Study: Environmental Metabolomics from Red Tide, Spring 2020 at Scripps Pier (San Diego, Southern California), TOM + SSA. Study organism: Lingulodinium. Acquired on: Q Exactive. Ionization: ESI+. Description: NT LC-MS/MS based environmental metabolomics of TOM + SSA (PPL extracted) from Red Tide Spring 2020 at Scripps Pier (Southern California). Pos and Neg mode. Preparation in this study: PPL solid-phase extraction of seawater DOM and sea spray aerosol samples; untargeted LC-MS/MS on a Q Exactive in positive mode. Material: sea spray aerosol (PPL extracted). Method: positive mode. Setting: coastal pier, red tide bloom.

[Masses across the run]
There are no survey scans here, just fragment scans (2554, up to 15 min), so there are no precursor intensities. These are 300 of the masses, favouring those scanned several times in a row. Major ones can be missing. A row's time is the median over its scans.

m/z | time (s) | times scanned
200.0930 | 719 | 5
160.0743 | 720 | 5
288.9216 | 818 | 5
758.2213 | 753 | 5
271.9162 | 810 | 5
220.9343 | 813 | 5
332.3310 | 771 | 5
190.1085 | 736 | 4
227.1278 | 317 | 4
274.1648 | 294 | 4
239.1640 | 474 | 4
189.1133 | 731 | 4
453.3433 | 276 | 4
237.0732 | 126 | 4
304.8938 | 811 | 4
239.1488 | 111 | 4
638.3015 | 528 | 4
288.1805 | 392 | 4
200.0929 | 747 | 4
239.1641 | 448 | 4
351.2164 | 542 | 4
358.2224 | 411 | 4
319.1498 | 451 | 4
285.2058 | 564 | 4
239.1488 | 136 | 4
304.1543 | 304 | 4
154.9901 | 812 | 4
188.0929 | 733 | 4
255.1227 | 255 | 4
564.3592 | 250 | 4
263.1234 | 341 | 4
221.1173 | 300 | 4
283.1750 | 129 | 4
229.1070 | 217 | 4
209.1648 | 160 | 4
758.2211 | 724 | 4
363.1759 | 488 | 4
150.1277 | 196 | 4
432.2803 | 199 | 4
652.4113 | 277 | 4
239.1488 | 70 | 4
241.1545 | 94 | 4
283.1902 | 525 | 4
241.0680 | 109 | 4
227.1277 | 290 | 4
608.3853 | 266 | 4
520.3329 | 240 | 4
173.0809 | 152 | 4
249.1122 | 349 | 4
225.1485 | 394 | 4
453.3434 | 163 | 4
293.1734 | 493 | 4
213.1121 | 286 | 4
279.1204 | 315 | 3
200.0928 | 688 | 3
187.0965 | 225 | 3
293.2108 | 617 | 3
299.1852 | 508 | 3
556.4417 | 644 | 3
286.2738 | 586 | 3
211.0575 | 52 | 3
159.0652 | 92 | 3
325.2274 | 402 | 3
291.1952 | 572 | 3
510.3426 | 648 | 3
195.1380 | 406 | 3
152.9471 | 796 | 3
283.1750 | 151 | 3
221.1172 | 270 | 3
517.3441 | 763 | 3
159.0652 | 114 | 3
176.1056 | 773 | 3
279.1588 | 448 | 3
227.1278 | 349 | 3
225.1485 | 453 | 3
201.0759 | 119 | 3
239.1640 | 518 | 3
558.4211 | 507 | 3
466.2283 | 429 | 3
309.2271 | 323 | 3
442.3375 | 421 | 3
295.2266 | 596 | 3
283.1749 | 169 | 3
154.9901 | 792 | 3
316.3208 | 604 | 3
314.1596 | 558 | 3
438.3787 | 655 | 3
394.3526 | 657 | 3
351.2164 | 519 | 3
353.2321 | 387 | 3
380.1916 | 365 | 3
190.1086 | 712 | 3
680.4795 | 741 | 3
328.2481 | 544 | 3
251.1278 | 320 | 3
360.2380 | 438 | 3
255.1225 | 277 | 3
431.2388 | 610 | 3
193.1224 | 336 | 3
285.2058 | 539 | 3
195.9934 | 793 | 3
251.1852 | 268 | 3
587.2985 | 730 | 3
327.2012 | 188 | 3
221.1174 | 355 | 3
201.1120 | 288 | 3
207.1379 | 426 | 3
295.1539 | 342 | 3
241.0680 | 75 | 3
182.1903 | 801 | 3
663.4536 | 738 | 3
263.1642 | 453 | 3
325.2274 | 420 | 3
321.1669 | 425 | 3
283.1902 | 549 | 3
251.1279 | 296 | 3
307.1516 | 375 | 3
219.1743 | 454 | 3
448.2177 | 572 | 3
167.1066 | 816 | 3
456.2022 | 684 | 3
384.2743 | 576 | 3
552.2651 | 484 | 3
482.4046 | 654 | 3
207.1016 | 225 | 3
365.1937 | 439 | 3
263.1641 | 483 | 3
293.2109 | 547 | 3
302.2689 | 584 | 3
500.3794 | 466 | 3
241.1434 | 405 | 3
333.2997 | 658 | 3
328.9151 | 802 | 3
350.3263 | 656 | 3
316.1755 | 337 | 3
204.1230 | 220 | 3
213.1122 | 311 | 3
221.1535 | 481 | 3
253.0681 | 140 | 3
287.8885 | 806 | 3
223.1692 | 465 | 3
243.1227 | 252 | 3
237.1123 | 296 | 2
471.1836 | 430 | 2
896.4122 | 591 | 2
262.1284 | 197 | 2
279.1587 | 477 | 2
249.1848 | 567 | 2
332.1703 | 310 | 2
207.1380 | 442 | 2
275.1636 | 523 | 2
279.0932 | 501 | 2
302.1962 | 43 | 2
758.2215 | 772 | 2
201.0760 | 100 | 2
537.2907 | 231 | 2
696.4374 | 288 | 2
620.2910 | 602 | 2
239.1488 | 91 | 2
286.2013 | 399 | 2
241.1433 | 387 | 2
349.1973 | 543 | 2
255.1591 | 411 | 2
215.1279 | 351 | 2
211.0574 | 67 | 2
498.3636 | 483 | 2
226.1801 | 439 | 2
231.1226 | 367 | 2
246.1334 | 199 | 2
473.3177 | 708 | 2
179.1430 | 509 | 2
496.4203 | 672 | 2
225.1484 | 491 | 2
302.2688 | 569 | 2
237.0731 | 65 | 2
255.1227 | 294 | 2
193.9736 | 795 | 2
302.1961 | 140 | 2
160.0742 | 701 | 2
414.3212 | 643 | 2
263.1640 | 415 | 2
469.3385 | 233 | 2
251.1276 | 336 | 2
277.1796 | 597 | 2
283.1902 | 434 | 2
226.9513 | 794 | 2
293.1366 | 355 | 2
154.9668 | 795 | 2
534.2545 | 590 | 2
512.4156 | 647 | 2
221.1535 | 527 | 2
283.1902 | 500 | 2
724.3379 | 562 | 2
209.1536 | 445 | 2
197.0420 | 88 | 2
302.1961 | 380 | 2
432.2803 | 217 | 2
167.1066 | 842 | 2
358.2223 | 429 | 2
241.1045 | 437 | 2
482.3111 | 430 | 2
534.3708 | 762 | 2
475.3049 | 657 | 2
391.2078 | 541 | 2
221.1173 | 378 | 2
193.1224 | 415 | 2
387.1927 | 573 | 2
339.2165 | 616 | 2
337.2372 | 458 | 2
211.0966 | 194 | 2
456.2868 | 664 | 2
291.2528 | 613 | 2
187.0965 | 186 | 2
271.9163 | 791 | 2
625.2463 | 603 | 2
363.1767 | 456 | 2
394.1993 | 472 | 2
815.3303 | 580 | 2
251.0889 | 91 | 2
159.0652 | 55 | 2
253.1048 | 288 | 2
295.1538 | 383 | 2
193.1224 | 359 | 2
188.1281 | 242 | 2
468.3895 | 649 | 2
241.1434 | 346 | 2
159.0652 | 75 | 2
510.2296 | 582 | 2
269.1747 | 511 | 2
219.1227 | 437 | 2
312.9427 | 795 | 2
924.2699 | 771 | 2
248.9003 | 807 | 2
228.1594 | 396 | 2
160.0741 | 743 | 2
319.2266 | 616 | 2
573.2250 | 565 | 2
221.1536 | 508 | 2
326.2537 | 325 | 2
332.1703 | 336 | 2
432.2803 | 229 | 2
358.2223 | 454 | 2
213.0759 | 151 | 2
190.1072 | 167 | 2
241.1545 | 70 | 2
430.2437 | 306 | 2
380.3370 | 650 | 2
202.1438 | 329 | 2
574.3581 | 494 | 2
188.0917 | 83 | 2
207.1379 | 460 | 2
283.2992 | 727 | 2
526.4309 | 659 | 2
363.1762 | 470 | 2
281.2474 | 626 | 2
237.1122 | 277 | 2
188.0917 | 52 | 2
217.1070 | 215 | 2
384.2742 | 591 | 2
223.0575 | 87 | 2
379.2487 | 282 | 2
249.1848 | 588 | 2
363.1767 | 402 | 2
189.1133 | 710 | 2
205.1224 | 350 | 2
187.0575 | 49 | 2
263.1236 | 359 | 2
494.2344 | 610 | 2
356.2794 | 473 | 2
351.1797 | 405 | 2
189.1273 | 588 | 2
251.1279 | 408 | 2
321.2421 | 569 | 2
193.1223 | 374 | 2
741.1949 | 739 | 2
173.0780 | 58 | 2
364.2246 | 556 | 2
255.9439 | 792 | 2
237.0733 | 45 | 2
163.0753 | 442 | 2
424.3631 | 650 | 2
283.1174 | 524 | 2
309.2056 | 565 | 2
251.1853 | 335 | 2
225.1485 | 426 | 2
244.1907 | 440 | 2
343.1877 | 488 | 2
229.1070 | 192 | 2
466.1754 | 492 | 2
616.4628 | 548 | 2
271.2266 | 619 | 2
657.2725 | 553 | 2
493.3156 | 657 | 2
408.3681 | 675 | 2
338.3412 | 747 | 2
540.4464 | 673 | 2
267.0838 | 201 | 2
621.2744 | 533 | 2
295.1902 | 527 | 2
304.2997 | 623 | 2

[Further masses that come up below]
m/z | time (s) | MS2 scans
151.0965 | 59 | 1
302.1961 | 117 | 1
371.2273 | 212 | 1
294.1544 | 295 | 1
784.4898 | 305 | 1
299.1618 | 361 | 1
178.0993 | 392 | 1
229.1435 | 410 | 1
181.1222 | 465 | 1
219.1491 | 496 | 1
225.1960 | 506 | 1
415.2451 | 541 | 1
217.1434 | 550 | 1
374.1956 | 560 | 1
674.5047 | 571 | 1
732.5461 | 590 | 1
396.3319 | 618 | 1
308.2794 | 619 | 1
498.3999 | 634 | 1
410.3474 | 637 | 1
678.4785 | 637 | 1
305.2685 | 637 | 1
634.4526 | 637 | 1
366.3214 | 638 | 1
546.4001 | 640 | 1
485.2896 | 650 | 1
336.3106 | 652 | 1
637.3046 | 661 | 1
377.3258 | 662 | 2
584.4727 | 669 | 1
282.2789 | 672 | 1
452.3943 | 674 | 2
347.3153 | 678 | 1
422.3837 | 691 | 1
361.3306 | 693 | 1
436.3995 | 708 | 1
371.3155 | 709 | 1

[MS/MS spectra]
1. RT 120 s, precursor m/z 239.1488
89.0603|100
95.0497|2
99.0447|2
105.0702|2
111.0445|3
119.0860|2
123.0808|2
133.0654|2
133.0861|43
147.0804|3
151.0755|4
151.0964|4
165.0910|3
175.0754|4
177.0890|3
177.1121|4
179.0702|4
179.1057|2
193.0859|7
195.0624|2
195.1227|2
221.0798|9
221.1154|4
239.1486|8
[M+H]+ of C10H22O6, probably pentaethylene glycol, OCCOCCOCCOCCOCCO. Likely class: Organooxygen compounds.
Annotated peaks: 239.1486 C10H23O6+ precursor; 89.0603 C4H9O2+
Possible structures for C10H22O6 [M+H]+ (probability): pentaethylene glycol, OCCOCCOCCOCCOCCO (0.85); not listed (0.15)

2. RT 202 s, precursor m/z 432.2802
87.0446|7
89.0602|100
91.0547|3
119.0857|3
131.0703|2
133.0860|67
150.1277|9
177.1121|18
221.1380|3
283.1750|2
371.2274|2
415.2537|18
[M+NH4]+ of C18H38O10, probably Nonaethylene glycol, OCCOCCOCCOCCOCCOCCOCCOCCOCCO. Likely class: Organooxygen compounds.
Annotated peaks: 415.2537 C18H39O10+ (NH3 lost); 177.1121 C8H17O4+; 150.1277 C10H16N+; 89.0602 C4H9O2+; 87.0446 C4H7O2+
Possible structures for C18H38O10 [M+NH4]+ (probability): Nonaethylene glycol, OCCOCCOCCOCCOCCOCCOCCOCCOCCO (0.88); not listed (0.12)

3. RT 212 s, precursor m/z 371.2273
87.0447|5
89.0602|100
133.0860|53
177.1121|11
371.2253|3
C16H34O9, seen as [M+H]+; assigned to Octaethylene glycol, OCCOCCOCCOCCOCCOCCOCCOCCO. Likely class: Organooxygen compounds.
Annotated peaks: 371.2253 C16H35O9+ precursor; 177.1121 C8H17O4+; 89.0602 C4H9O2+; 87.0447 C4H7O2+
Possible structures for C16H34O9 [M+H]+ (probability): Octaethylene glycol, OCCOCCOCCOCCOCCOCCOCCOCCO (0.92); not listed (0.08)

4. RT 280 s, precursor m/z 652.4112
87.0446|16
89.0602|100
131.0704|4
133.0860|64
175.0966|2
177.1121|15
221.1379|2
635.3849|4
Formula C28H58O15, ion [M+NH4]+. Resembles HO-PEG14-OH (OCCOCCOCCOCCOCCOCCOCCOCCOCCOCCOCCOCCOCCOCCO) but not peak for peak; possibly an isomer.
Annotated peaks: 635.3849 C28H59O15+ (NH3 lost); 221.1379 C10H21O5+; 177.1121 C8H17O4+; 175.0966 C8H15O4+; 131.0704 C6H11O3+; 89.0602 C4H9O2+; 87.0446 C4H7O2+

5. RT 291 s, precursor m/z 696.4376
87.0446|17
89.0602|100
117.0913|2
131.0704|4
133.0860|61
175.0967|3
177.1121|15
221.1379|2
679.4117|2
[M+NH4]+ of C30H62O16, probably HO-PEG15-OH, OCCOCCOCCOCCOCCOCCOCCOCCOCCOCCOCCOCCOCCOCCOCCO. Likely class: Organooxygen compounds.
Annotated peaks: 177.1121 C8H17O4+; 131.0704 C6H11O3+; 89.0602 C4H9O2+; 87.0446 C4H7O2+
Possible structures for C30H62O16 [M+NH4]+ (probability): HO-PEG15-OH, OCCOCCOCCOCCOCCOCCOCCOCCOCCOCCOCCOCCOCCOCCOCCO (0.89); not listed (0.11)

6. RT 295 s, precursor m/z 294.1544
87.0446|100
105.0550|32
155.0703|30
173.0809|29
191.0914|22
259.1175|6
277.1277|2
[M+NH4]+ of C12H20O7; best candidate, uncertain: 3R-[3R-(3R-Hydroxybutyryloxy)-butyryloxy)buteric acid, CC(O)CC(=O)OC(C)CC(=O)OC(C)CC(=O)O. Likely class: Carboxylic acids and derivatives.
Annotated peaks: 259.1175 C12H19O6+ (H2O + NH3 lost); 191.0914 C8H15O5+; 173.0809 C8H13O4+; 155.0703 C8H11O3+; 105.0550 C4H9O3+; 87.0446 C4H7O2+
Possible structures for C12H20O7 [M+NH4]+ (probability): 3R-[3R-(3R-Hydroxybutyryloxy)-butyryloxy)buteric acid, CC(O)CC(=O)OC(C)CC(=O)OC(C)CC(=O)O (0.70); not listed (0.30)

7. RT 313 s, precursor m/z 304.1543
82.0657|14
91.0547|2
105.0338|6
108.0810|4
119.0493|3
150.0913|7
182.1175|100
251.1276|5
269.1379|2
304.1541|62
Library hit: Cocaine; C17H21NO4; [M+H]+; COC(=O)C1C(OC(=O)c2ccccc2)CC2CCC1N2C. Compound class: Benzenoids > Benzene and substituted derivatives.
Annotated peaks: 304.1541 C17H22NO4+ precursor; 182.1175 C10H16NO2+; 150.0913 C9H12NO+; 119.0493 C8H7O+; 108.0810 C7H10N+; 105.0338 C7H5O+ benzoyl; 91.0547 C7H7+; 82.0657 C5H8N+

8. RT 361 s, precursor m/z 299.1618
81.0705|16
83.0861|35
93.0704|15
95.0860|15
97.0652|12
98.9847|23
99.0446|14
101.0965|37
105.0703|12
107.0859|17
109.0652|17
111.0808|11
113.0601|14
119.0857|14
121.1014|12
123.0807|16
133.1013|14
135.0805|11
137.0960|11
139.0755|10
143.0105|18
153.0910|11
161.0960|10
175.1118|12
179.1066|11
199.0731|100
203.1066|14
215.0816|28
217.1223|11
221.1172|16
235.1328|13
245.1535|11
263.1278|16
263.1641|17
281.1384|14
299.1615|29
[M+H]+ of C12H27O6P; best candidate, uncertain: Bis(2-butoxyethyl) hydrogen phosphate, CCCCOCCOP(=O)(O)OCCOCCCC. Likely class: Organic phosphoric acids and derivatives.
Annotated peaks: 299.1615 C12H28O6P+ precursor; 199.0731 C6H16O5P+; 179.1066 C11H15O2+; 161.0960 C11H13O+; 153.0910 C9H13O2+; 143.0105 C2H8O5P+; 139.0755 C8H11O2+; 137.0960 C9H13O+; 119.0857 C9H11+; 113.0601 C6H9O2+; 111.0808 C7H11O+; 109.0652 C7H9O+; 107.0859 C8H11+; 105.0703 C8H9+; 101.0965 C6H13O+; 99.0446 C5H7O2+; 98.9847 H4O4P+; 97.0652 C6H9O+; 95.0860 C7H11+; 93.0704 C7H9+; 83.0861 C6H11+; 81.0705 C6H9+
Possible structures for C12H27O6P [M+H]+ (probability): Bis(2-butoxyethyl) hydrogen phosphate, CCCCOCCOP(=O)(O)OCCOCCCC (0.58); not listed (0.42)

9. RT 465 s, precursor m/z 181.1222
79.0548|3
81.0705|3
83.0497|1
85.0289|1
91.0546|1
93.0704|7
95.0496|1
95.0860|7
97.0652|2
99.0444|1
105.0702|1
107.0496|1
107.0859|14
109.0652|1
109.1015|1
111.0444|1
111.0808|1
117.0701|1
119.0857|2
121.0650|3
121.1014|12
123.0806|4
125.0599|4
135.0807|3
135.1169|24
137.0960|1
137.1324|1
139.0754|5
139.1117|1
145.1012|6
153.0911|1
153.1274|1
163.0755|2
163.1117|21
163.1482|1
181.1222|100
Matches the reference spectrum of Dihydroactinidiolide. Formula C11H16O2, ion [M+H]+, structure CC1(C)CCCC2(C)OC(=O)C=C12.
Annotated peaks: 181.1222 C11H17O2+ precursor; 163.1117 C11H15O+ (H2O lost); 153.1274 C10H17O+ (CO lost); 145.1012 C11H13+ (2 H2O lost); 139.0754 C8H11O2+ (C3H6 lost); 137.1324 C10H17+ (CO2 lost); 135.1169 C10H15+ (CH2O2 lost); 125.0599 C7H9O2+ (C4H8 lost); 121.0650 C8H9O+ (C3H8O lost); 119.0857 C9H11+ (C2H6O2 lost); 111.0444 C6H7O2+ (C5H10 lost); 109.1015 C8H13+ (C3H4O2 lost); 107.0859 C8H11+ (C3H6O2 lost); 107.0496 C7H7O+ (C4H10O lost); 105.0702 C8H9+ (C3H8O2 lost); 97.0652 C6H9O+ (C5H8O lost); 95.0860 C7H11+ (C4H6O2 lost); 93.0704 C7H9+ (C4H8O2 lost); 91.0546 C7H7+ (C4H10O2 lost); 81.0705 C6H9+; 79.0548 C6H7+

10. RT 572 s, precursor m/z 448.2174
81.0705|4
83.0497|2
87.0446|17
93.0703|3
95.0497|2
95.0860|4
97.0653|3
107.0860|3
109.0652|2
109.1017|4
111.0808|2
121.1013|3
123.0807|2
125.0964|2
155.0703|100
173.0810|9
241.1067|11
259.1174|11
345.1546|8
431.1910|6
[M+NH4]+ of C20H30O10; best candidate, uncertain: CC1CC(=O)OC(C)CC(=O)OC(C)CC(=O)OC(C)CC(=O)OC(C)CC(=O)O1.
Annotated peaks: 431.1910 C20H31O10+ (NH3 lost); 345.1546 C16H25O8+; 259.1174 C12H19O6+; 241.1067 C12H17O5+; 173.0810 C8H13O4+; 155.0703 C8H11O3+; 95.0860 C7H11+; 87.0446 C4H7O2+; 81.0705 C6H9+
Possible structures for C20H30O10 [M+NH4]+ (probability): CC1CC(=O)OC(C)CC(=O)OC(C)CC(=O)OC(C)CC(=O)OC(C)CC(=O)O1 (0.63); CCC1OC(=O)C(CC)OC(=O)C(CC)OC(=O)C(CC)OC(=O)C(CC)OC1=O (0.03); not listed (0.34)

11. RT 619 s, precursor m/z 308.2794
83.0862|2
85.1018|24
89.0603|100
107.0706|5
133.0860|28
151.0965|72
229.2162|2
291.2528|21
Tentatively 2-[2-(2-decoxyethoxy)ethoxy]ethanol, CCCCCCCCCCOCCOCCOCCO or a related isomer (C16H34O4, [M+NH4]+). Likely class: Organooxygen compounds.
Annotated peaks: 291.2528 C16H35O4+ (NH3 lost); 151.0965 C6H15O4+; 107.0706 C4H11O3+; 85.1018 C6H13+

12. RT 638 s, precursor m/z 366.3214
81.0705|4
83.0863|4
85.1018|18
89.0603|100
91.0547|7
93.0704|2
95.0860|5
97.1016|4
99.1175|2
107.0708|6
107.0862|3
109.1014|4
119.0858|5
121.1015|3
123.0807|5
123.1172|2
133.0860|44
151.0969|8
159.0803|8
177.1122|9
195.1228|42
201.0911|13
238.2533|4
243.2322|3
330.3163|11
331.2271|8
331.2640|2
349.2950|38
Tentatively 2-[2-[2-(2-undecoxyethoxy)ethoxy]ethoxy]ethanol, CCCCCCCCCCCOCCOCCOCCOCCO or a related isomer (C19H40O5, [M+NH4]+). Likely class: Organooxygen compounds.
Annotated peaks: 349.2950 C19H41O5+ (NH3 lost); 238.2533 C16H32N+; 195.1228 C8H19O5+; 151.0969 C6H15O4+; 119.0858 C9H11+; 109.1014 C8H13+; 107.0708 C4H11O3+; 97.1016 C7H13+; 95.0860 C7H11+; 91.0547 C7H7+; 85.1018 C6H13+
Possible structures for C19H40O5 [M+NH4]+ (probability): 2-[2-[2-(2-undecoxyethoxy)ethoxy]ethoxy]ethanol, CCCCCCCCCCCOCCOCCOCCOCCO (0.27); not listed (0.73)

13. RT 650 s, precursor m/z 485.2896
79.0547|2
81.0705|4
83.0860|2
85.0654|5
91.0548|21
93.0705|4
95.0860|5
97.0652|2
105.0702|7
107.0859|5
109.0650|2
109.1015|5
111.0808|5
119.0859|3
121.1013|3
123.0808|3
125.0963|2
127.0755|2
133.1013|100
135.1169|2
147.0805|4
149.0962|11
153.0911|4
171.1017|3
[M+H]+ of C29H40O6; probably CCCc1ccc(C2OC(C(O)CO)C3OC(c4ccc(CCC)cc4)OC(CCC)C3O2)cc1 or a near isomer. Likely class: Benzene and substituted derivatives.
Annotated peaks: 153.0911 C9H13O2+; 111.0808 C7H11O+; 109.1015 C8H13+; 107.0859 C8H11+; 105.0702 C8H9+; 95.0860 C7H11+; 91.0548 C7H7+; 85.0654 C5H9O+; 81.0705 C6H9+
Possible structures for C29H40O6 [M+H]+ (probability): CCCc1ccc(C2OC(C(O)CO)C3OC(c4ccc(CCC)cc4)OC(CCC)C3O2)cc1 (0.18); not listed (0.82)

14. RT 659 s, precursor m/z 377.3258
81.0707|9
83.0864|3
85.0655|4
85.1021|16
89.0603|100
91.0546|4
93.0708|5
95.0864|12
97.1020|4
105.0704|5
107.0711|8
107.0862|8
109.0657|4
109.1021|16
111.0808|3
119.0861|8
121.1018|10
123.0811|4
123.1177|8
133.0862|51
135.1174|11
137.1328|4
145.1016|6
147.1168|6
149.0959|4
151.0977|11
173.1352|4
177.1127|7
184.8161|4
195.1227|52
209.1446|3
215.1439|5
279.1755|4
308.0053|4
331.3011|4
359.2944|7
Tentatively 2-[2-[2-(2-tridecoxyethoxy)ethoxy]ethoxy]ethanol, CCCCCCCCCCCCCOCCOCCOCCOCCO or a related isomer (C21H44O5, [M+H]+). Likely class: Organooxygen compounds.
Annotated peaks: 195.1227 C8H19O5+; 151.0977 C6H15O4+; 147.1168 C11H15+; 145.1016 C11H13+; 135.1174 C10H15+; 123.1177 C9H15+; 119.0861 C9H11+; 109.1021 C8H13+; 107.0862 C8H11+; 107.0711 C4H11O3+; 105.0704 C8H9+; 97.1020 C7H13+; 95.0864 C7H11+; 93.0708 C7H9+; 85.1021 C6H13+; 81.0707 C6H9+

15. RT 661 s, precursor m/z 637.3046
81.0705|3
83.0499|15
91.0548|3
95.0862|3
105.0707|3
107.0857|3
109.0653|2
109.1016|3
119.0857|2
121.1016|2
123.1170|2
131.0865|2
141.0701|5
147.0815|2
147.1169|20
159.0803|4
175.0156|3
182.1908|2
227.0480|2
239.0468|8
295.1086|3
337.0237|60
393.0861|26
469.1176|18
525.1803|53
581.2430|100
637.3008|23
[M+H]+ of C33H50O8P2; best candidate, uncertain: CC(C)(C)c1ccc(OP2(=O)OCC3(CO2)COP(=O)(Oc2ccc(C(C)(C)C)cc2C(C)(C)C)OC3)c(C(C)(C)C)c1.
Annotated peaks: 637.3008 C33H51O8P2+ precursor; 581.2430 C29H43O8P2+ (C4H8 lost); 525.1803 C25H35O8P2+; 469.1176 C21H27O8P2+; 393.0861 C15H23O8P2+; 337.0237 C11H15O8P2+; 239.0468 C11H12O4P+; 147.1169 C11H15+; 141.0701 C11H9+; 83.0499 C5H7O+
Possible structures for C33H50O8P2 [M+H]+ (probability): CC(C)(C)c1ccc(OP2(=O)OCC3(CO2)COP(=O)(Oc2ccc(C(C)(C)C)cc2C(C)(C)C)OC3)c(C(C)(C)C)c1 (0.63); not listed (0.37)

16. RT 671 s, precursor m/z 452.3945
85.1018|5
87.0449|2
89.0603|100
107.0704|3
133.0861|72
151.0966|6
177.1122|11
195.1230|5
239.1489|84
[M+NH4]+ of C24H50O6; probably CCCCCCCCCCCCCCOCCOCCOCCOCCOCCO or a near isomer. Likely class: Organooxygen compounds.
Annotated peaks: 239.1489 C10H23O6+; 195.1230 C8H19O5+; 151.0966 C6H15O4+; 85.1018 C6H13+

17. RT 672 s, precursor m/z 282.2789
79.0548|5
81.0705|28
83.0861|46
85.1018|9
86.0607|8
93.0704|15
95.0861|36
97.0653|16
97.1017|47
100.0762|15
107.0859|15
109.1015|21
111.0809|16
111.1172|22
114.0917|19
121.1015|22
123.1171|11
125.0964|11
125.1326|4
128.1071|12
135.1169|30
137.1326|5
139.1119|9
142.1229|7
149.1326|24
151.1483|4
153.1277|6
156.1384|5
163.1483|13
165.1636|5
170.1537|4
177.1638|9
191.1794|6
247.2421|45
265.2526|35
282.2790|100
A weak lead: FA 18:1 amide, C18H35NO, [M+H]+.
Annotated peaks: 282.2790 C18H36NO+ precursor; 265.2526 C18H33O+ (NH3 lost); 247.2421 C18H31+ (H2O + NH3 lost); 170.1537 C10H20NO+; 165.1636 C12H21+; 156.1384 C9H18NO+; 153.1277 C10H17O+; 151.1483 C11H19+; 149.1326 C11H17+; 142.1229 C8H16NO+; 139.1119 C9H15O+; 137.1326 C10H17+; 135.1169 C10H15+; 128.1071 C7H14NO+; 125.1326 C9H17+; 125.0964 C8H13O+; 123.1171 C9H15+; 114.0917 C6H12NO+; 111.1172 C8H15+; 111.0809 C7H11O+; 109.1015 C8H13+; 107.0859 C8H11+; 100.0762 C5H10NO+; 97.1017 C7H13+; 97.0653 C6H9O+; 95.0861 C7H11+; 93.0704 C7H9+; 86.0607 C4H8NO+; 85.1018 C6H13+; 83.0861 C6H11+; 81.0705 C6H9+; 79.0548 C6H7+

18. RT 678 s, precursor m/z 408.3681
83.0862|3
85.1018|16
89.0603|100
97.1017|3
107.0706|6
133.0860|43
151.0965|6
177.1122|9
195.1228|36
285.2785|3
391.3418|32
Tentatively 2-[2-[2-(2-tetradecoxyethoxy)ethoxy]ethoxy]ethanol, CCCCCCCCCCCCCCOCCOCCOCCOCCO or a related isomer (C22H46O5, [M+NH4]+). Likely class: Organooxygen compounds.
Annotated peaks: 391.3418 C22H47O5+ (NH3 lost); 195.1228 C8H19O5+; 151.0965 C6H15O4+; 107.0706 C4H11O3+; 85.1018 C6H13+

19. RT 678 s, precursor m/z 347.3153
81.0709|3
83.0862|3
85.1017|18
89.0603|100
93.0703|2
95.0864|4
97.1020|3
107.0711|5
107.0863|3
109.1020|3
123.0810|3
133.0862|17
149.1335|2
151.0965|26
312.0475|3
[M+H]+ of C20H42O4; probably 2-[2-(2-tetradecoxyethoxy)ethoxy]ethanol, CCCCCCCCCCCCCCOCCOCCOCCO or a near isomer. Likely class: Organooxygen compounds.
Annotated peaks: 151.0965 C6H15O4+; 107.0711 C4H11O3+; 95.0864 C7H11+; 85.1017 C6H13+

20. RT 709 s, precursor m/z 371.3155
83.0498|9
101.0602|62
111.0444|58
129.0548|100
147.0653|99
C22H42O4, [M+H]+: Di(2-ethylhexyl) adipate or an isomer (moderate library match). CCC(CCCC)COC(=O)CCCCC(=O)OCC(CC)CCCC.
Annotated peaks: 147.0653 C6H11O4+; 129.0548 C6H9O3+; 111.0444 C6H7O2+; 101.0602 C5H9O2+; 83.0498 C5H7O+

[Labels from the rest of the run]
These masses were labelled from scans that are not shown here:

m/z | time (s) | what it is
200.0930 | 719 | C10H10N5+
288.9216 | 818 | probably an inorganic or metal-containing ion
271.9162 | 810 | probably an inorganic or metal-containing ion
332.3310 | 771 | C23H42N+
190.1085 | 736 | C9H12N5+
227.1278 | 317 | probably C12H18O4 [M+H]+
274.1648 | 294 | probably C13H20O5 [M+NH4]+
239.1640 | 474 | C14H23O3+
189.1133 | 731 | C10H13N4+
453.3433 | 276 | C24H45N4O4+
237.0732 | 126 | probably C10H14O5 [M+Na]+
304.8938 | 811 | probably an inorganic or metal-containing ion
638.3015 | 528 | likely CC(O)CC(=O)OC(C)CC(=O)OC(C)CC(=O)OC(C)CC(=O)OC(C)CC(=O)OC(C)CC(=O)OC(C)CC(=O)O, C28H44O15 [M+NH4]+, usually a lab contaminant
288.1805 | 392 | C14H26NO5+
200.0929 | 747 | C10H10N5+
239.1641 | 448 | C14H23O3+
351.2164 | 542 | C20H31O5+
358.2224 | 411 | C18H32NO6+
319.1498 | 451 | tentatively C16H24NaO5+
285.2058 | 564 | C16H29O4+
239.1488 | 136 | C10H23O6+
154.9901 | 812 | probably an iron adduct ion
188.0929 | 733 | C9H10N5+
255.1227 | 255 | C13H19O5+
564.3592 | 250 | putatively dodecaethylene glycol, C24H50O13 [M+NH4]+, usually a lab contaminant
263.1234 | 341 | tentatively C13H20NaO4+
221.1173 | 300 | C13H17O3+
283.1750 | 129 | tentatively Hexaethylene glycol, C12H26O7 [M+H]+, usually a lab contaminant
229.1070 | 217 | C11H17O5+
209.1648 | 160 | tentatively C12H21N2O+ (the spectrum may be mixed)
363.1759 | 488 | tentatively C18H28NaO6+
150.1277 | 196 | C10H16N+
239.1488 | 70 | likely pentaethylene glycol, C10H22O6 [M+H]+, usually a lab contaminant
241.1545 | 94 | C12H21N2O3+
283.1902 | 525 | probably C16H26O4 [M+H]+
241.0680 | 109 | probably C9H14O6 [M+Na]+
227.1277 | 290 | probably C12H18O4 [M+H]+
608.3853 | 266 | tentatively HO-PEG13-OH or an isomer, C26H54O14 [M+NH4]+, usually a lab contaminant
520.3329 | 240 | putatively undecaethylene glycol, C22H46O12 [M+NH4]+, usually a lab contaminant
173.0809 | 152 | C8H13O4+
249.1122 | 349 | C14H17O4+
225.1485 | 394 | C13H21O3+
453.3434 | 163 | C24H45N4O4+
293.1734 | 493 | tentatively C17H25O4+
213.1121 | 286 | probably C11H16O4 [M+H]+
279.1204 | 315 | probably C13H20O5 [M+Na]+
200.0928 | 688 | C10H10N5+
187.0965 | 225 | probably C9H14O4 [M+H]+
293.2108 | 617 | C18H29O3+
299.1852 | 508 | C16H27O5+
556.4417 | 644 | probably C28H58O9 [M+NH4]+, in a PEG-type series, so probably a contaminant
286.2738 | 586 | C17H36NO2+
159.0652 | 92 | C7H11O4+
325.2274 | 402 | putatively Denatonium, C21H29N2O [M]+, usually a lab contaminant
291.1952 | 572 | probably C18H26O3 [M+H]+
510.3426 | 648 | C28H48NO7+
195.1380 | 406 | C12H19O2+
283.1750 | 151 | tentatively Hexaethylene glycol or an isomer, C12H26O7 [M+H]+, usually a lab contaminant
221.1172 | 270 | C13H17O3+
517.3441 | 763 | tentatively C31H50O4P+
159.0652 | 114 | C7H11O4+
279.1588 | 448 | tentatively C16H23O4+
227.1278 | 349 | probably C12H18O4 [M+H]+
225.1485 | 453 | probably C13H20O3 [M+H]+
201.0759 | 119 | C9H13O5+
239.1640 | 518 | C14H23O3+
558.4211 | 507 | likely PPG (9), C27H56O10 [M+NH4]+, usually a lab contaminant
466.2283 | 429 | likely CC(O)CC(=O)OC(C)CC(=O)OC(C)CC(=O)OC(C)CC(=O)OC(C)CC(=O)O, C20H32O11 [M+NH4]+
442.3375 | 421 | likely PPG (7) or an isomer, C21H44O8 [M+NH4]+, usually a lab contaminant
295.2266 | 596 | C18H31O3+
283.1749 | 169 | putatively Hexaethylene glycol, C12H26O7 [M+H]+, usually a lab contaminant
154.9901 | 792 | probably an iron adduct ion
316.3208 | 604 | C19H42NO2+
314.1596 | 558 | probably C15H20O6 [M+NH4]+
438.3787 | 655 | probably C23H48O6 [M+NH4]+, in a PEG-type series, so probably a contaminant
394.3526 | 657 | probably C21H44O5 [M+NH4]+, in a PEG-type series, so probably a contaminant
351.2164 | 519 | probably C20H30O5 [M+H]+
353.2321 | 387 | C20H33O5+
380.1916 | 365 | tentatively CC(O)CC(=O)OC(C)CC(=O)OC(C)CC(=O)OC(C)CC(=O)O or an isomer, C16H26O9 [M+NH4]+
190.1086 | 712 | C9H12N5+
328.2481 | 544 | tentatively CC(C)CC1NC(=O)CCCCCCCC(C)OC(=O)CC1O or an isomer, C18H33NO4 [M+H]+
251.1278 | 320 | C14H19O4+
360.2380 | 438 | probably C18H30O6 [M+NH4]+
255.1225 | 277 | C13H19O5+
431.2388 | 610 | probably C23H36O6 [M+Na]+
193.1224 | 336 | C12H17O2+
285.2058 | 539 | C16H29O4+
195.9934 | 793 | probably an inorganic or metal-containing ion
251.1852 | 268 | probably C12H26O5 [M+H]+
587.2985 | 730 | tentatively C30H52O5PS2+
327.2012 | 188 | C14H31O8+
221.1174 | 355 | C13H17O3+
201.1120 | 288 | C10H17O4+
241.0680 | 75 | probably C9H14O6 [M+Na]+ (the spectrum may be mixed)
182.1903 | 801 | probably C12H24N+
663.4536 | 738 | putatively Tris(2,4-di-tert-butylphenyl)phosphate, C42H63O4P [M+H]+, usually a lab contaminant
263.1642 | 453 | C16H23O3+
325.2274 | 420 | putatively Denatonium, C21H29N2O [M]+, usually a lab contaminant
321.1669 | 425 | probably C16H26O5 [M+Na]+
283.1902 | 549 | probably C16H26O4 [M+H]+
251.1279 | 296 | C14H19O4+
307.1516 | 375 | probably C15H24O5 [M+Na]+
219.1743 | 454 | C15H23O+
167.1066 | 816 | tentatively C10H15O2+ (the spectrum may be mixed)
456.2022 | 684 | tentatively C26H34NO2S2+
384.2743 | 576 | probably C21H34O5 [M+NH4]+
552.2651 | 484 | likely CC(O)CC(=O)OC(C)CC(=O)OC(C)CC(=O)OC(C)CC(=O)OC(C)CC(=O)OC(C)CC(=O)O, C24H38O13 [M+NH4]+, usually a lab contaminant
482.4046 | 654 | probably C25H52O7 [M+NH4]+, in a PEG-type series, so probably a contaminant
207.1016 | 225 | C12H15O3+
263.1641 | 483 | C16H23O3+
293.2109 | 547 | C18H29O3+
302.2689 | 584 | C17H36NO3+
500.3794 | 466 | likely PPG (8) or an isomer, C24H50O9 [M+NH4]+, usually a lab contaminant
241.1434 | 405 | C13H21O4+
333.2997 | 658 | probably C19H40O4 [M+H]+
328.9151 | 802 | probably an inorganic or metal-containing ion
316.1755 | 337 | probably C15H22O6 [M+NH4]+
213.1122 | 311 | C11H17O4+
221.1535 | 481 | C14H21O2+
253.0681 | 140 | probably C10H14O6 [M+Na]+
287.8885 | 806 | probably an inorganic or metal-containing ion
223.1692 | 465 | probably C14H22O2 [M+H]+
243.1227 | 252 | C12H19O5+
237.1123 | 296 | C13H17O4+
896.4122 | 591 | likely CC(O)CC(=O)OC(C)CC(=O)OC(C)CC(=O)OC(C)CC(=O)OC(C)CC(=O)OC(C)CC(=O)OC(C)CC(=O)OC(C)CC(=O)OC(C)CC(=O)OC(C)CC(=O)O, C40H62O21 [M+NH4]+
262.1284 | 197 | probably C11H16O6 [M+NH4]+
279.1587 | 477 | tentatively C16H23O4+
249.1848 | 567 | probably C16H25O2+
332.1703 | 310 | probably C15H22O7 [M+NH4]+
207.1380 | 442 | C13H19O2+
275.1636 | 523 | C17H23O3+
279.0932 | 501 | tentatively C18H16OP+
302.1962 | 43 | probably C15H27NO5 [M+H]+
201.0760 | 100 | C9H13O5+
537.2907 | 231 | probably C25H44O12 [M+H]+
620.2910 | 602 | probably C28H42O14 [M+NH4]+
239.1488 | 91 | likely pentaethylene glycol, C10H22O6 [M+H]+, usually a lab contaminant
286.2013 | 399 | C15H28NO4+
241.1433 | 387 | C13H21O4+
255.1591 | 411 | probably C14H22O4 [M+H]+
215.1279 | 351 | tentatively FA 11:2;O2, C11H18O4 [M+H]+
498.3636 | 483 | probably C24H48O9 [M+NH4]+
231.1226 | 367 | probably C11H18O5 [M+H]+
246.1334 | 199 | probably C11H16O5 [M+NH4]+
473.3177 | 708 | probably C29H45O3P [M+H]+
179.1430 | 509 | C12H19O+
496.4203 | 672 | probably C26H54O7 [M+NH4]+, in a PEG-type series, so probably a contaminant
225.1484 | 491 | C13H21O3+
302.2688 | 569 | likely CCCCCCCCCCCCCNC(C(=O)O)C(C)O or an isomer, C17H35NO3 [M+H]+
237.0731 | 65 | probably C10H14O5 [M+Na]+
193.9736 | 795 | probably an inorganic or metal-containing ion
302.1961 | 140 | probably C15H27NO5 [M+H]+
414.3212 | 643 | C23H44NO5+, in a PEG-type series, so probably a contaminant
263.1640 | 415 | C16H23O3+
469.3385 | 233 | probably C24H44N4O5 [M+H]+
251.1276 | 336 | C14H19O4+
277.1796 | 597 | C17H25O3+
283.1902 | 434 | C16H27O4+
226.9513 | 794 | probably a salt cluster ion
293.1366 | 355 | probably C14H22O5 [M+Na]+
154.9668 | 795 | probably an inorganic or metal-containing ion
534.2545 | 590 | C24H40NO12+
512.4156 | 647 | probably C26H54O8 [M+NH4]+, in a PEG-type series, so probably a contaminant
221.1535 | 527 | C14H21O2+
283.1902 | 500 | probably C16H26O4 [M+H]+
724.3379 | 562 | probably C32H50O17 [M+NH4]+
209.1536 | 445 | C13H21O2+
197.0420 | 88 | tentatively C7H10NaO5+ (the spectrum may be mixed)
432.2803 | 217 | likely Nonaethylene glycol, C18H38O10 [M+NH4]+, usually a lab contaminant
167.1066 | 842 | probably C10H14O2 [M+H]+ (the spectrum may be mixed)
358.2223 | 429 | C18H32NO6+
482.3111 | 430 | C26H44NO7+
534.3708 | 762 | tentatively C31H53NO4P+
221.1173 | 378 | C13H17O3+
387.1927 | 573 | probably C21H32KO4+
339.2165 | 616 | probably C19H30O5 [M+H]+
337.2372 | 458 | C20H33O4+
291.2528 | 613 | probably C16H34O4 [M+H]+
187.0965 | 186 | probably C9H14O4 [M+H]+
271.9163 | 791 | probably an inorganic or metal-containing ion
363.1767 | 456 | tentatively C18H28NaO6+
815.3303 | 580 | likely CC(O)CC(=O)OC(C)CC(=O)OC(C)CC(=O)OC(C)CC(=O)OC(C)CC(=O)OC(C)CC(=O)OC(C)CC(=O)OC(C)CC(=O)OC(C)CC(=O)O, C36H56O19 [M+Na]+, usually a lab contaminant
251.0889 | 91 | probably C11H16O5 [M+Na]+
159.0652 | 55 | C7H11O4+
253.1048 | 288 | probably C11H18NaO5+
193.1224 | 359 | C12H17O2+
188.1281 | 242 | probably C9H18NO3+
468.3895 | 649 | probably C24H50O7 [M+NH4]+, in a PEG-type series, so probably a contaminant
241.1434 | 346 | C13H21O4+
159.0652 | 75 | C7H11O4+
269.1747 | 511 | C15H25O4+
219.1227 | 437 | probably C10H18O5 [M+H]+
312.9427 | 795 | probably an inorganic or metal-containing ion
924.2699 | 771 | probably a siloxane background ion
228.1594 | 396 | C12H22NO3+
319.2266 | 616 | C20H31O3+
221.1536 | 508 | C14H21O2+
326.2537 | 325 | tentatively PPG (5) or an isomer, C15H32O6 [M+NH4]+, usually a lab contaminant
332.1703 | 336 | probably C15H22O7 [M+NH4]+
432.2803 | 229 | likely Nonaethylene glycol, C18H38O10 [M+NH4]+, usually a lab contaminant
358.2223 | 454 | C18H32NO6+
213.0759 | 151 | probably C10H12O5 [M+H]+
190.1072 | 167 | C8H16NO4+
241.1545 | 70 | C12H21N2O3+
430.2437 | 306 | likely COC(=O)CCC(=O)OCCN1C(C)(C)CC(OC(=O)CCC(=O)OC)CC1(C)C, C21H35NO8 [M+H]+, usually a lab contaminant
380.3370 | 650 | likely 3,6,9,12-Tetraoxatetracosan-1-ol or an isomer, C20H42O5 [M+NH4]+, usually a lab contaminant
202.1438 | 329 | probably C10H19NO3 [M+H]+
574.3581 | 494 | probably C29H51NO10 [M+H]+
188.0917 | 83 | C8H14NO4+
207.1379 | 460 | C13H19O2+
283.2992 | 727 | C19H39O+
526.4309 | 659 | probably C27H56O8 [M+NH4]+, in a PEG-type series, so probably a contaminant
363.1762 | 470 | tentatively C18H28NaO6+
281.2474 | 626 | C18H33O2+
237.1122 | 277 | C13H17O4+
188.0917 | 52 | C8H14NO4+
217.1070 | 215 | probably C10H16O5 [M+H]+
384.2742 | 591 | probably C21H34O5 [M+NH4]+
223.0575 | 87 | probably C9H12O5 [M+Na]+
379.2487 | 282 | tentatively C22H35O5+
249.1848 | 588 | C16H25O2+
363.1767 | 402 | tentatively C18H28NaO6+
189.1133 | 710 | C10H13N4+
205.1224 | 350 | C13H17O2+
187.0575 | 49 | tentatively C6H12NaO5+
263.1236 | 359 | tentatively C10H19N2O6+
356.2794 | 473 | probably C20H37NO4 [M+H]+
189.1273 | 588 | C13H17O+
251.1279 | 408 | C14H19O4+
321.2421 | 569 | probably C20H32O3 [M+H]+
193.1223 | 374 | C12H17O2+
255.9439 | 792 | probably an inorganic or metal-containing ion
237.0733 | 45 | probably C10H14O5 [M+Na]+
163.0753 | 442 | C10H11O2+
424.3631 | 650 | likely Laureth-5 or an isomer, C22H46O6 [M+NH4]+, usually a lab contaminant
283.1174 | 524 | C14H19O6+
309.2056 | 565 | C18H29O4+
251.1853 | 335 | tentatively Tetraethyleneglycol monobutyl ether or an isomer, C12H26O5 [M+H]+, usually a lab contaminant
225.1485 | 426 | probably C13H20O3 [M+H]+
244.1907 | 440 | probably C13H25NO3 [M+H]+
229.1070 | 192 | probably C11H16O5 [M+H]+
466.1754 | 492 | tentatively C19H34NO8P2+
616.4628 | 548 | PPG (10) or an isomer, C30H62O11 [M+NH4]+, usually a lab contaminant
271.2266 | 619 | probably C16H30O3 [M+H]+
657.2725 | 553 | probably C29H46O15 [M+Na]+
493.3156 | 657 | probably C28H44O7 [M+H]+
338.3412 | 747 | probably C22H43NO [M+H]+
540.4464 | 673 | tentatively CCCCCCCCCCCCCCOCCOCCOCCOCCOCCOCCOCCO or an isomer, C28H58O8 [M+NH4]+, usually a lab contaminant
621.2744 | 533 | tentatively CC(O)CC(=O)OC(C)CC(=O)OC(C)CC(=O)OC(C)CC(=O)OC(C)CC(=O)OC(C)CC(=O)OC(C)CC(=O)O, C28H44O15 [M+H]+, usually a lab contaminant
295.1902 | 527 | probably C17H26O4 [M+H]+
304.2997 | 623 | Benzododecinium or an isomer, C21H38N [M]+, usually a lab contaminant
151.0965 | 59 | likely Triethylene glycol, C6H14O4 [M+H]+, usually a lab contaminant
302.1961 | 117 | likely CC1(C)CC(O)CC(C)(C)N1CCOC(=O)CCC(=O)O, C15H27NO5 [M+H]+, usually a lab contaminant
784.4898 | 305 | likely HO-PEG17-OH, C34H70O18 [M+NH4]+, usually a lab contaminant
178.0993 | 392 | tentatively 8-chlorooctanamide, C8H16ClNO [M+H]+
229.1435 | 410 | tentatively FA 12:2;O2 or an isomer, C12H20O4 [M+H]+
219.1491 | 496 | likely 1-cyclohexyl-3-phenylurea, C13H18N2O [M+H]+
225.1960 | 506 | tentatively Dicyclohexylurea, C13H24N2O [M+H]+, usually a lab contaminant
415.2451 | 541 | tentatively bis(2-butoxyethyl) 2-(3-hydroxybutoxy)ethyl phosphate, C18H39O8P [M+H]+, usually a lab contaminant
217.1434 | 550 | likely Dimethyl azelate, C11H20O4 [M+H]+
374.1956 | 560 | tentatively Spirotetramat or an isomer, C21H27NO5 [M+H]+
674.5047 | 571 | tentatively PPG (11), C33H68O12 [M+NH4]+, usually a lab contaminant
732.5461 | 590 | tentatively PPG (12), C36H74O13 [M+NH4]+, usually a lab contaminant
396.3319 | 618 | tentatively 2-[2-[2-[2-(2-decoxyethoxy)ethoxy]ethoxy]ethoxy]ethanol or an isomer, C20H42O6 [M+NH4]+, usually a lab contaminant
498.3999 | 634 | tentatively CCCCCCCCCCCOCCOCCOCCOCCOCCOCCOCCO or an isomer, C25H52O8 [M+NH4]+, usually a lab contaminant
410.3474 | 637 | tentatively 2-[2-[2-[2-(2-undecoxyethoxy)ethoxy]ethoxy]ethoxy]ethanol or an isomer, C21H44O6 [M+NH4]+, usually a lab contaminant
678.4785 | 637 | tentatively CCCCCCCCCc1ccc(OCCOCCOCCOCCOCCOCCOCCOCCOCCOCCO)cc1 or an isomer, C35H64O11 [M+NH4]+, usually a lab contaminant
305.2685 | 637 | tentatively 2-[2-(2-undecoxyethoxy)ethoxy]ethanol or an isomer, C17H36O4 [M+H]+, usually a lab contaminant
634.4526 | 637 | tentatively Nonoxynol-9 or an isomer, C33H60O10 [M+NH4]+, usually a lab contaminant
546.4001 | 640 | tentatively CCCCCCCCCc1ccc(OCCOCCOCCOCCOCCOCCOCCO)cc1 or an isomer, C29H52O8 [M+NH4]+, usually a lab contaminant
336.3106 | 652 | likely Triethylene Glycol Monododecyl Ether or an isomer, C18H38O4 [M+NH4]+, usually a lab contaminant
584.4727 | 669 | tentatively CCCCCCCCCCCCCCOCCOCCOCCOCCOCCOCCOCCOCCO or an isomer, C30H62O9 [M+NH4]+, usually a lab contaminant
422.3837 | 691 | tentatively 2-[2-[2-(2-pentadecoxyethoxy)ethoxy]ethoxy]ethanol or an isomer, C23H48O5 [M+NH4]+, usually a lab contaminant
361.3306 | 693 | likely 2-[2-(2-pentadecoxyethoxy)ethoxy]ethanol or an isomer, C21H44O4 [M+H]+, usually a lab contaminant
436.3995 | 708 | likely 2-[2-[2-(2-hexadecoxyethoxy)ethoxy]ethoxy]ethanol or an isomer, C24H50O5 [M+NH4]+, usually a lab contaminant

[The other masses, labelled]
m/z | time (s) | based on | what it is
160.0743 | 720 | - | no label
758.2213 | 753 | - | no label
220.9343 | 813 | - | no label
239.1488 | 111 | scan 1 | likely pentaethylene glycol, C10H22O6 [M+H]+, usually a lab contaminant
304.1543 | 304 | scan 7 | putatively Cocaine, C17H21NO4 [M+H]+
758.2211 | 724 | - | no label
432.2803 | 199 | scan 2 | likely Nonaethylene glycol, C18H38O10 [M+NH4]+, usually a lab contaminant
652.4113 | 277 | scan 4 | tentatively HO-PEG14-OH or an isomer, C28H58O15 [M+NH4]+, usually a lab contaminant
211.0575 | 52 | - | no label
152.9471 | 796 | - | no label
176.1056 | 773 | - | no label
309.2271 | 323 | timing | probably [M+H]+ of the molecule that gives 326.2537 (tentatively PPG (5) or an isomer), usually a lab contaminant
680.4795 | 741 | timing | probably [M+NH4]+ of the molecule that gives 663.4536 (putatively Tris(2,4-di-tert-butylphenyl)phosphate), usually a lab contaminant
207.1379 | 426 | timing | probably [M+H-H2O]+ of the molecule that gives 225.1485 (C13H20O3)
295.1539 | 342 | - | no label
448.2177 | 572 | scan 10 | tentatively CC1CC(=O)OC(C)CC(=O)OC(C)CC(=O)OC(C)CC(=O)OC(C)CC(=O)O1, C20H30O10 [M+NH4]+, usually a lab contaminant
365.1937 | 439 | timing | probably [M+Na]+ of the molecule that gives 360.2380 (C18H30O6)
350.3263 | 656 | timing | probably [M+NH4]+ of the molecule that gives 333.2997 (C19H40O4)
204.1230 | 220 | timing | probably [M+NH4]+ of the molecule that gives 187.0965 (C9H14O4)
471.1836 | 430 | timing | probably [M+Na]+ of the molecule that gives 466.2283 (C20H32O11)
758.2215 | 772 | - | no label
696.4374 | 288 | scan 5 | likely HO-PEG15-OH, C30H62O16 [M+NH4]+, usually a lab contaminant
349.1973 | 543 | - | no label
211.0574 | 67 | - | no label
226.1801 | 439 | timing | probably [M+H-H2O]+ of the molecule that gives 244.1907 (C13H25NO3)
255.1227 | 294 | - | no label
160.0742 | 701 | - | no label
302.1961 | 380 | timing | probably [M+NH4]+ of the molecule that gives 307.1516 (C15H24O5)
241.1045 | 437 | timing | probably [M+Na]+ of the molecule that gives 219.1227 (C10H18O5)
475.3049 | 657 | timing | probably [M+H-H2O]+ of the molecule that gives 493.3156 (C28H44O7)
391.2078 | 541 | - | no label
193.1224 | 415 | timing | probably [M+H-2H2O]+ of the molecule that gives 229.1435 (tentatively FA 12:2;O2 or an isomer)
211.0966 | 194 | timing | probably [M+H-H2O]+ of the molecule that gives 229.1070 (C11H16O5)
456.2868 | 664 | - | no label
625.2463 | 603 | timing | probably [M+Na]+ of the molecule that gives 620.2910 (C28H42O14)
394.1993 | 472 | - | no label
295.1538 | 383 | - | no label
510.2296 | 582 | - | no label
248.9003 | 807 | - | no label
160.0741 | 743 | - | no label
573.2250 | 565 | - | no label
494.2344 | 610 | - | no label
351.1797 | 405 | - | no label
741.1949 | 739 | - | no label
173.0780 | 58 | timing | probably [M+Na]+ of the molecule that gives 151.0965 (likely Triethylene glycol), usually a lab contaminant
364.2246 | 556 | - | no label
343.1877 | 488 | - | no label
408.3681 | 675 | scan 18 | tentatively 2-[2-[2-(2-tetradecoxyethoxy)ethoxy]ethoxy]ethanol or an isomer, C22H46O5 [M+NH4]+, usually a lab contaminant
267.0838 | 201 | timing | probably [M+Na]+ of the molecule that gives 262.1284 (C11H16O6)
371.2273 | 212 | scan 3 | Octaethylene glycol, C16H34O9 [M+H]+, usually a lab contaminant
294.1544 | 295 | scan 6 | tentatively 3R-[3R-(3R-Hydroxybutyryloxy)-butyryloxy)buteric acid, C12H20O7 [M+NH4]+
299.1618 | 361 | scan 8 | tentatively Bis(2-butoxyethyl) hydrogen phosphate, C12H27O6P [M+H]+, usually a lab contaminant
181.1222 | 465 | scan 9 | putatively Dihydroactinidiolide, C11H16O2 [M+H]+
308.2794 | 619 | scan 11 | tentatively 2-[2-(2-decoxyethoxy)ethoxy]ethanol or an isomer, C16H34O4 [M+NH4]+, usually a lab contaminant
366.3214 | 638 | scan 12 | tentatively 2-[2-[2-(2-undecoxyethoxy)ethoxy]ethoxy]ethanol or an isomer, C19H40O5 [M+NH4]+, usually a lab contaminant
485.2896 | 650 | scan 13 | likely CCCc1ccc(C2OC(C(O)CO)C3OC(c4ccc(CCC)cc4)OC(CCC)C3O2)cc1 or an isomer, C29H40O6 [M+H]+
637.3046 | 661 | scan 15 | tentatively CC(C)(C)c1ccc(OP2(=O)OCC3(CO2)COP(=O)(Oc2ccc(C(C)(C)C)cc2C(C)(C)C)OC3)c(C(C)(C)C)c1, C33H50O8P2 [M+H]+, usually a lab contaminant
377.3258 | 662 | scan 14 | tentatively 2-[2-[2-(2-tridecoxyethoxy)ethoxy]ethoxy]ethanol or an isomer, C21H44O5 [M+H]+, usually a lab contaminant
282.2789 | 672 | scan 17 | tentatively FA 18:1 amide, C18H35NO [M+H]+, usually a lab contaminant
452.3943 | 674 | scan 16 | likely CCCCCCCCCCCCCCOCCOCCOCCOCCOCCO or an isomer, C24H50O6 [M+NH4]+, usually a lab contaminant
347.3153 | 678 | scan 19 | likely 2-[2-(2-tetradecoxyethoxy)ethoxy]ethanol or an isomer, C20H42O4 [M+H]+, usually a lab contaminant
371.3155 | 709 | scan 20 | tentatively Di(2-ethylhexyl) adipate or an isomer, C22H42O4 [M+H]+, usually a lab contaminant

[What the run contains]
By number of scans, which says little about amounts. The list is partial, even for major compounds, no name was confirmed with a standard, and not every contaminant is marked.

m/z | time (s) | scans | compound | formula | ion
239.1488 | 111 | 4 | likely pentaethylene glycol, usually a lab contaminant | C10H22O6 | [M+H]+
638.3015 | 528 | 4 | likely CC(O)CC(=O)OC(C)CC(=O)OC(C)CC(=O)OC(C)CC(=O)OC(C)CC(=O)OC(C)CC(=O)OC(C)CC(=O)O, usually a lab contaminant | C28H44O15 | [M+NH4]+
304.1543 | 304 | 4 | putatively Cocaine | C17H21NO4 | [M+H]+
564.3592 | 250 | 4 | putatively dodecaethylene glycol, usually a lab contaminant | C24H50O13 | [M+NH4]+
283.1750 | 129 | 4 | tentatively Hexaethylene glycol, usually a lab contaminant | C12H26O7 | [M+H]+
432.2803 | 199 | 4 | likely Nonaethylene glycol, usually a lab contaminant | C18H38O10 | [M+NH4]+
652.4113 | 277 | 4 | tentatively HO-PEG14-OH or an isomer, usually a lab contaminant | C28H58O15 | [M+NH4]+
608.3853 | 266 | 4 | tentatively HO-PEG13-OH or an isomer, usually a lab contaminant | C26H54O14 | [M+NH4]+
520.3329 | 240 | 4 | putatively undecaethylene glycol, usually a lab contaminant | C22H46O12 | [M+NH4]+
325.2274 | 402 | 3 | putatively Denatonium, usually a lab contaminant | C21H29N2O | [M]+
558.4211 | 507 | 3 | likely PPG (9), usually a lab contaminant | C27H56O10 | [M+NH4]+
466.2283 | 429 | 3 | likely CC(O)CC(=O)OC(C)CC(=O)OC(C)CC(=O)OC(C)CC(=O)OC(C)CC(=O)O | C20H32O11 | [M+NH4]+
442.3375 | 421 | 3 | likely PPG (7) or an isomer, usually a lab contaminant | C21H44O8 | [M+NH4]+
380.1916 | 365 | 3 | tentatively CC(O)CC(=O)OC(C)CC(=O)OC(C)CC(=O)OC(C)CC(=O)O or an isomer | C16H26O9 | [M+NH4]+
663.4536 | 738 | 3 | putatively Tris(2,4-di-tert-butylphenyl)phosphate, usually a lab contaminant | C42H63O4P | [M+H]+
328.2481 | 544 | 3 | tentatively CC(C)CC1NC(=O)CCCCCCCC(C)OC(=O)CC1O or an isomer | C18H33NO4 | [M+H]+
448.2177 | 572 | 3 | tentatively CC1CC(=O)OC(C)CC(=O)OC(C)CC(=O)OC(C)CC(=O)OC(C)CC(=O)O1, usually a lab contaminant | C20H30O10 | [M+NH4]+
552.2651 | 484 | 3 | likely CC(O)CC(=O)OC(C)CC(=O)OC(C)CC(=O)OC(C)CC(=O)OC(C)CC(=O)OC(C)CC(=O)O, usually a lab contaminant | C24H38O13 | [M+NH4]+
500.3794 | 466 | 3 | likely PPG (8) or an isomer, usually a lab contaminant | C24H50O9 | [M+NH4]+
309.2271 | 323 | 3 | tentatively PPG (5) or an isomer, usually a lab contaminant | C15H32O6 | probably [M+H]+
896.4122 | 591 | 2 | likely CC(O)CC(=O)OC(C)CC(=O)OC(C)CC(=O)OC(C)CC(=O)OC(C)CC(=O)OC(C)CC(=O)OC(C)CC(=O)OC(C)CC(=O)OC(C)CC(=O)OC(C)CC(=O)O | C40H62O21 | [M+NH4]+
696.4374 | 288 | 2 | likely HO-PEG15-OH, usually a lab contaminant | C30H62O16 | [M+NH4]+
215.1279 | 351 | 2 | tentatively FA 11:2;O2 | C11H18O4 | [M+H]+
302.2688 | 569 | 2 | likely CCCCCCCCCCCCCNC(C(=O)O)C(C)O or an isomer | C17H35NO3 | [M+H]+
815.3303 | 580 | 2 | likely CC(O)CC(=O)OC(C)CC(=O)OC(C)CC(=O)OC(C)CC(=O)OC(C)CC(=O)OC(C)CC(=O)OC(C)CC(=O)OC(C)CC(=O)OC(C)CC(=O)O, usually a lab contaminant | C36H56O19 | [M+Na]+
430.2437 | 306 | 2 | likely COC(=O)CCC(=O)OCCN1C(C)(C)CC(OC(=O)CCC(=O)OC)CC1(C)C, usually a lab contaminant | C21H35NO8 | [M+H]+
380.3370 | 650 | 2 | likely 3,6,9,12-Tetraoxatetracosan-1-ol or an isomer, usually a lab contaminant | C20H42O5 | [M+NH4]+
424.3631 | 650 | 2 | likely Laureth-5 or an isomer, usually a lab contaminant | C22H46O6 | [M+NH4]+
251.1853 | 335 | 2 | tentatively Tetraethyleneglycol monobutyl ether or an isomer, usually a lab contaminant | C12H26O5 | [M+H]+
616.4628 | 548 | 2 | PPG (10) or an isomer, usually a lab contaminant | C30H62O11 | [M+NH4]+
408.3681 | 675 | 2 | tentatively 2-[2-[2-(2-tetradecoxyethoxy)ethoxy]ethoxy]ethanol or an isomer, usually a lab contaminant | C22H46O5 | [M+NH4]+
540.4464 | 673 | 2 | tentatively CCCCCCCCCCCCCCOCCOCCOCCOCCOCCOCCOCCO or an isomer, usually a lab contaminant | C28H58O8 | [M+NH4]+
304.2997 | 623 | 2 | Benzododecinium or an isomer, usually a lab contaminant | C21H38N | [M]+
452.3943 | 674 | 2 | likely CCCCCCCCCCCCCCOCCOCCOCCOCCOCCO or an isomer, usually a lab contaminant | C24H50O6 | [M+NH4]+
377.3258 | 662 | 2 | tentatively 2-[2-[2-(2-tridecoxyethoxy)ethoxy]ethoxy]ethanol or an isomer, usually a lab contaminant | C21H44O5 | [M+H]+
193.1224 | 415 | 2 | tentatively FA 12:2;O2 or an isomer | C12H20O4 | probably [M+H-2H2O]+
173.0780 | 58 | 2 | likely Triethylene glycol, usually a lab contaminant | C6H14O4 | probably [M+Na]+
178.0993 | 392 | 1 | tentatively 8-chlorooctanamide | C8H16ClNO | [M+H]+
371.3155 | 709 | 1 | tentatively Di(2-ethylhexyl) adipate or an isomer, usually a lab contaminant | C22H42O4 | [M+H]+
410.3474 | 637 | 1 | tentatively 2-[2-[2-[2-(2-undecoxyethoxy)ethoxy]ethoxy]ethoxy]ethanol or an isomer, usually a lab contaminant | C21H44O6 | [M+NH4]+
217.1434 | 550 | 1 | likely Dimethyl azelate | C11H20O4 | [M+H]+
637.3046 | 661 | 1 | tentatively CC(C)(C)c1ccc(OP2(=O)OCC3(CO2)COP(=O)(Oc2ccc(C(C)(C)C)cc2C(C)(C)C)OC3)c(C(C)(C)C)c1, usually a lab contaminant | C33H50O8P2 | [M+H]+
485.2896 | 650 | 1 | likely CCCc1ccc(C2OC(C(O)CO)C3OC(c4ccc(CCC)cc4)OC(CCC)C3O2)cc1 or an isomer | C29H40O6 | [M+H]+
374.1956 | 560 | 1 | tentatively Spirotetramat or an isomer | C21H27NO5 | [M+H]+
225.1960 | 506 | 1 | tentatively Dicyclohexylurea, usually a lab contaminant | C13H24N2O | [M+H]+
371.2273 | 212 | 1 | Octaethylene glycol, usually a lab contaminant | C16H34O9 | [M+H]+
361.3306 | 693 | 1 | likely 2-[2-(2-pentadecoxyethoxy)ethoxy]ethanol or an isomer, usually a lab contaminant | C21H44O4 | [M+H]+
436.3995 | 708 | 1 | likely 2-[2-[2-(2-hexadecoxyethoxy)ethoxy]ethoxy]ethanol or an isomer, usually a lab contaminant | C24H50O5 | [M+NH4]+
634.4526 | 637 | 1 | tentatively Nonoxynol-9 or an isomer, usually a lab contaminant | C33H60O10 | [M+NH4]+
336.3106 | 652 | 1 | likely Triethylene Glycol Monododecyl Ether or an isomer, usually a lab contaminant | C18H38O4 | [M+NH4]+
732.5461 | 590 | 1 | tentatively PPG (12), usually a lab contaminant | C36H74O13 | [M+NH4]+
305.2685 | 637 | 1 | tentatively 2-[2-(2-undecoxyethoxy)ethoxy]ethanol or an isomer, usually a lab contaminant | C17H36O4 | [M+H]+
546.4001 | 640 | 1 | tentatively CCCCCCCCCc1ccc(OCCOCCOCCOCCOCCOCCOCCO)cc1 or an isomer, usually a lab contaminant | C29H52O8 | [M+NH4]+
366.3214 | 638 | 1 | tentatively 2-[2-[2-(2-undecoxyethoxy)ethoxy]ethoxy]ethanol or an isomer, usually a lab contaminant | C19H40O5 | [M+NH4]+
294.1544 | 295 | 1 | tentatively 3R-[3R-(3R-Hydroxybutyryloxy)-butyryloxy)buteric acid | C12H20O7 | [M+NH4]+
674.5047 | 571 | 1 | tentatively PPG (11), usually a lab contaminant | C33H68O12 | [M+NH4]+
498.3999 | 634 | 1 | tentatively CCCCCCCCCCCOCCOCCOCCOCCOCCOCCOCCO or an isomer, usually a lab contaminant | C25H52O8 | [M+NH4]+
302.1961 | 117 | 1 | likely CC1(C)CC(O)CC(C)(C)N1CCOC(=O)CCC(=O)O, usually a lab contaminant | C15H27NO5 | [M+H]+
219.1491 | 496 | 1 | likely 1-cyclohexyl-3-phenylurea | C13H18N2O | [M+H]+
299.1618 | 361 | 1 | tentatively Bis(2-butoxyethyl) hydrogen phosphate, usually a lab contaminant | C12H27O6P | [M+H]+
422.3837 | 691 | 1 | tentatively 2-[2-[2-(2-pentadecoxyethoxy)ethoxy]ethoxy]ethanol or an isomer, usually a lab contaminant | C23H48O5 | [M+NH4]+
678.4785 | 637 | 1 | tentatively CCCCCCCCCc1ccc(OCCOCCOCCOCCOCCOCCOCCOCCOCCOCCO)cc1 or an isomer, usually a lab contaminant | C35H64O11 | [M+NH4]+
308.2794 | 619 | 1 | tentatively 2-[2-(2-decoxyethoxy)ethoxy]ethanol or an isomer, usually a lab contaminant | C16H34O4 | [M+NH4]+
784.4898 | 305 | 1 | likely HO-PEG17-OH, usually a lab contaminant | C34H70O18 | [M+NH4]+
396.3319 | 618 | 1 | tentatively 2-[2-[2-[2-(2-decoxyethoxy)ethoxy]ethoxy]ethoxy]ethanol or an isomer, usually a lab contaminant | C20H42O6 | [M+NH4]+
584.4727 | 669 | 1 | tentatively CCCCCCCCCCCCCCOCCOCCOCCOCCOCCOCCOCCOCCO or an isomer, usually a lab contaminant | C30H62O9 | [M+NH4]+
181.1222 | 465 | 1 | putatively Dihydroactinidiolide | C11H16O2 | [M+H]+
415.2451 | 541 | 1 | tentatively bis(2-butoxyethyl) 2-(3-hydroxybutoxy)ethyl phosphate, usually a lab contaminant | C18H39O8P | [M+H]+
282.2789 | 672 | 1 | tentatively FA 18:1 amide, usually a lab contaminant | C18H35NO | [M+H]+
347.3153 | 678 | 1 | likely 2-[2-(2-tetradecoxyethoxy)ethoxy]ethanol or an isomer, usually a lab contaminant | C20H42O4 | [M+H]+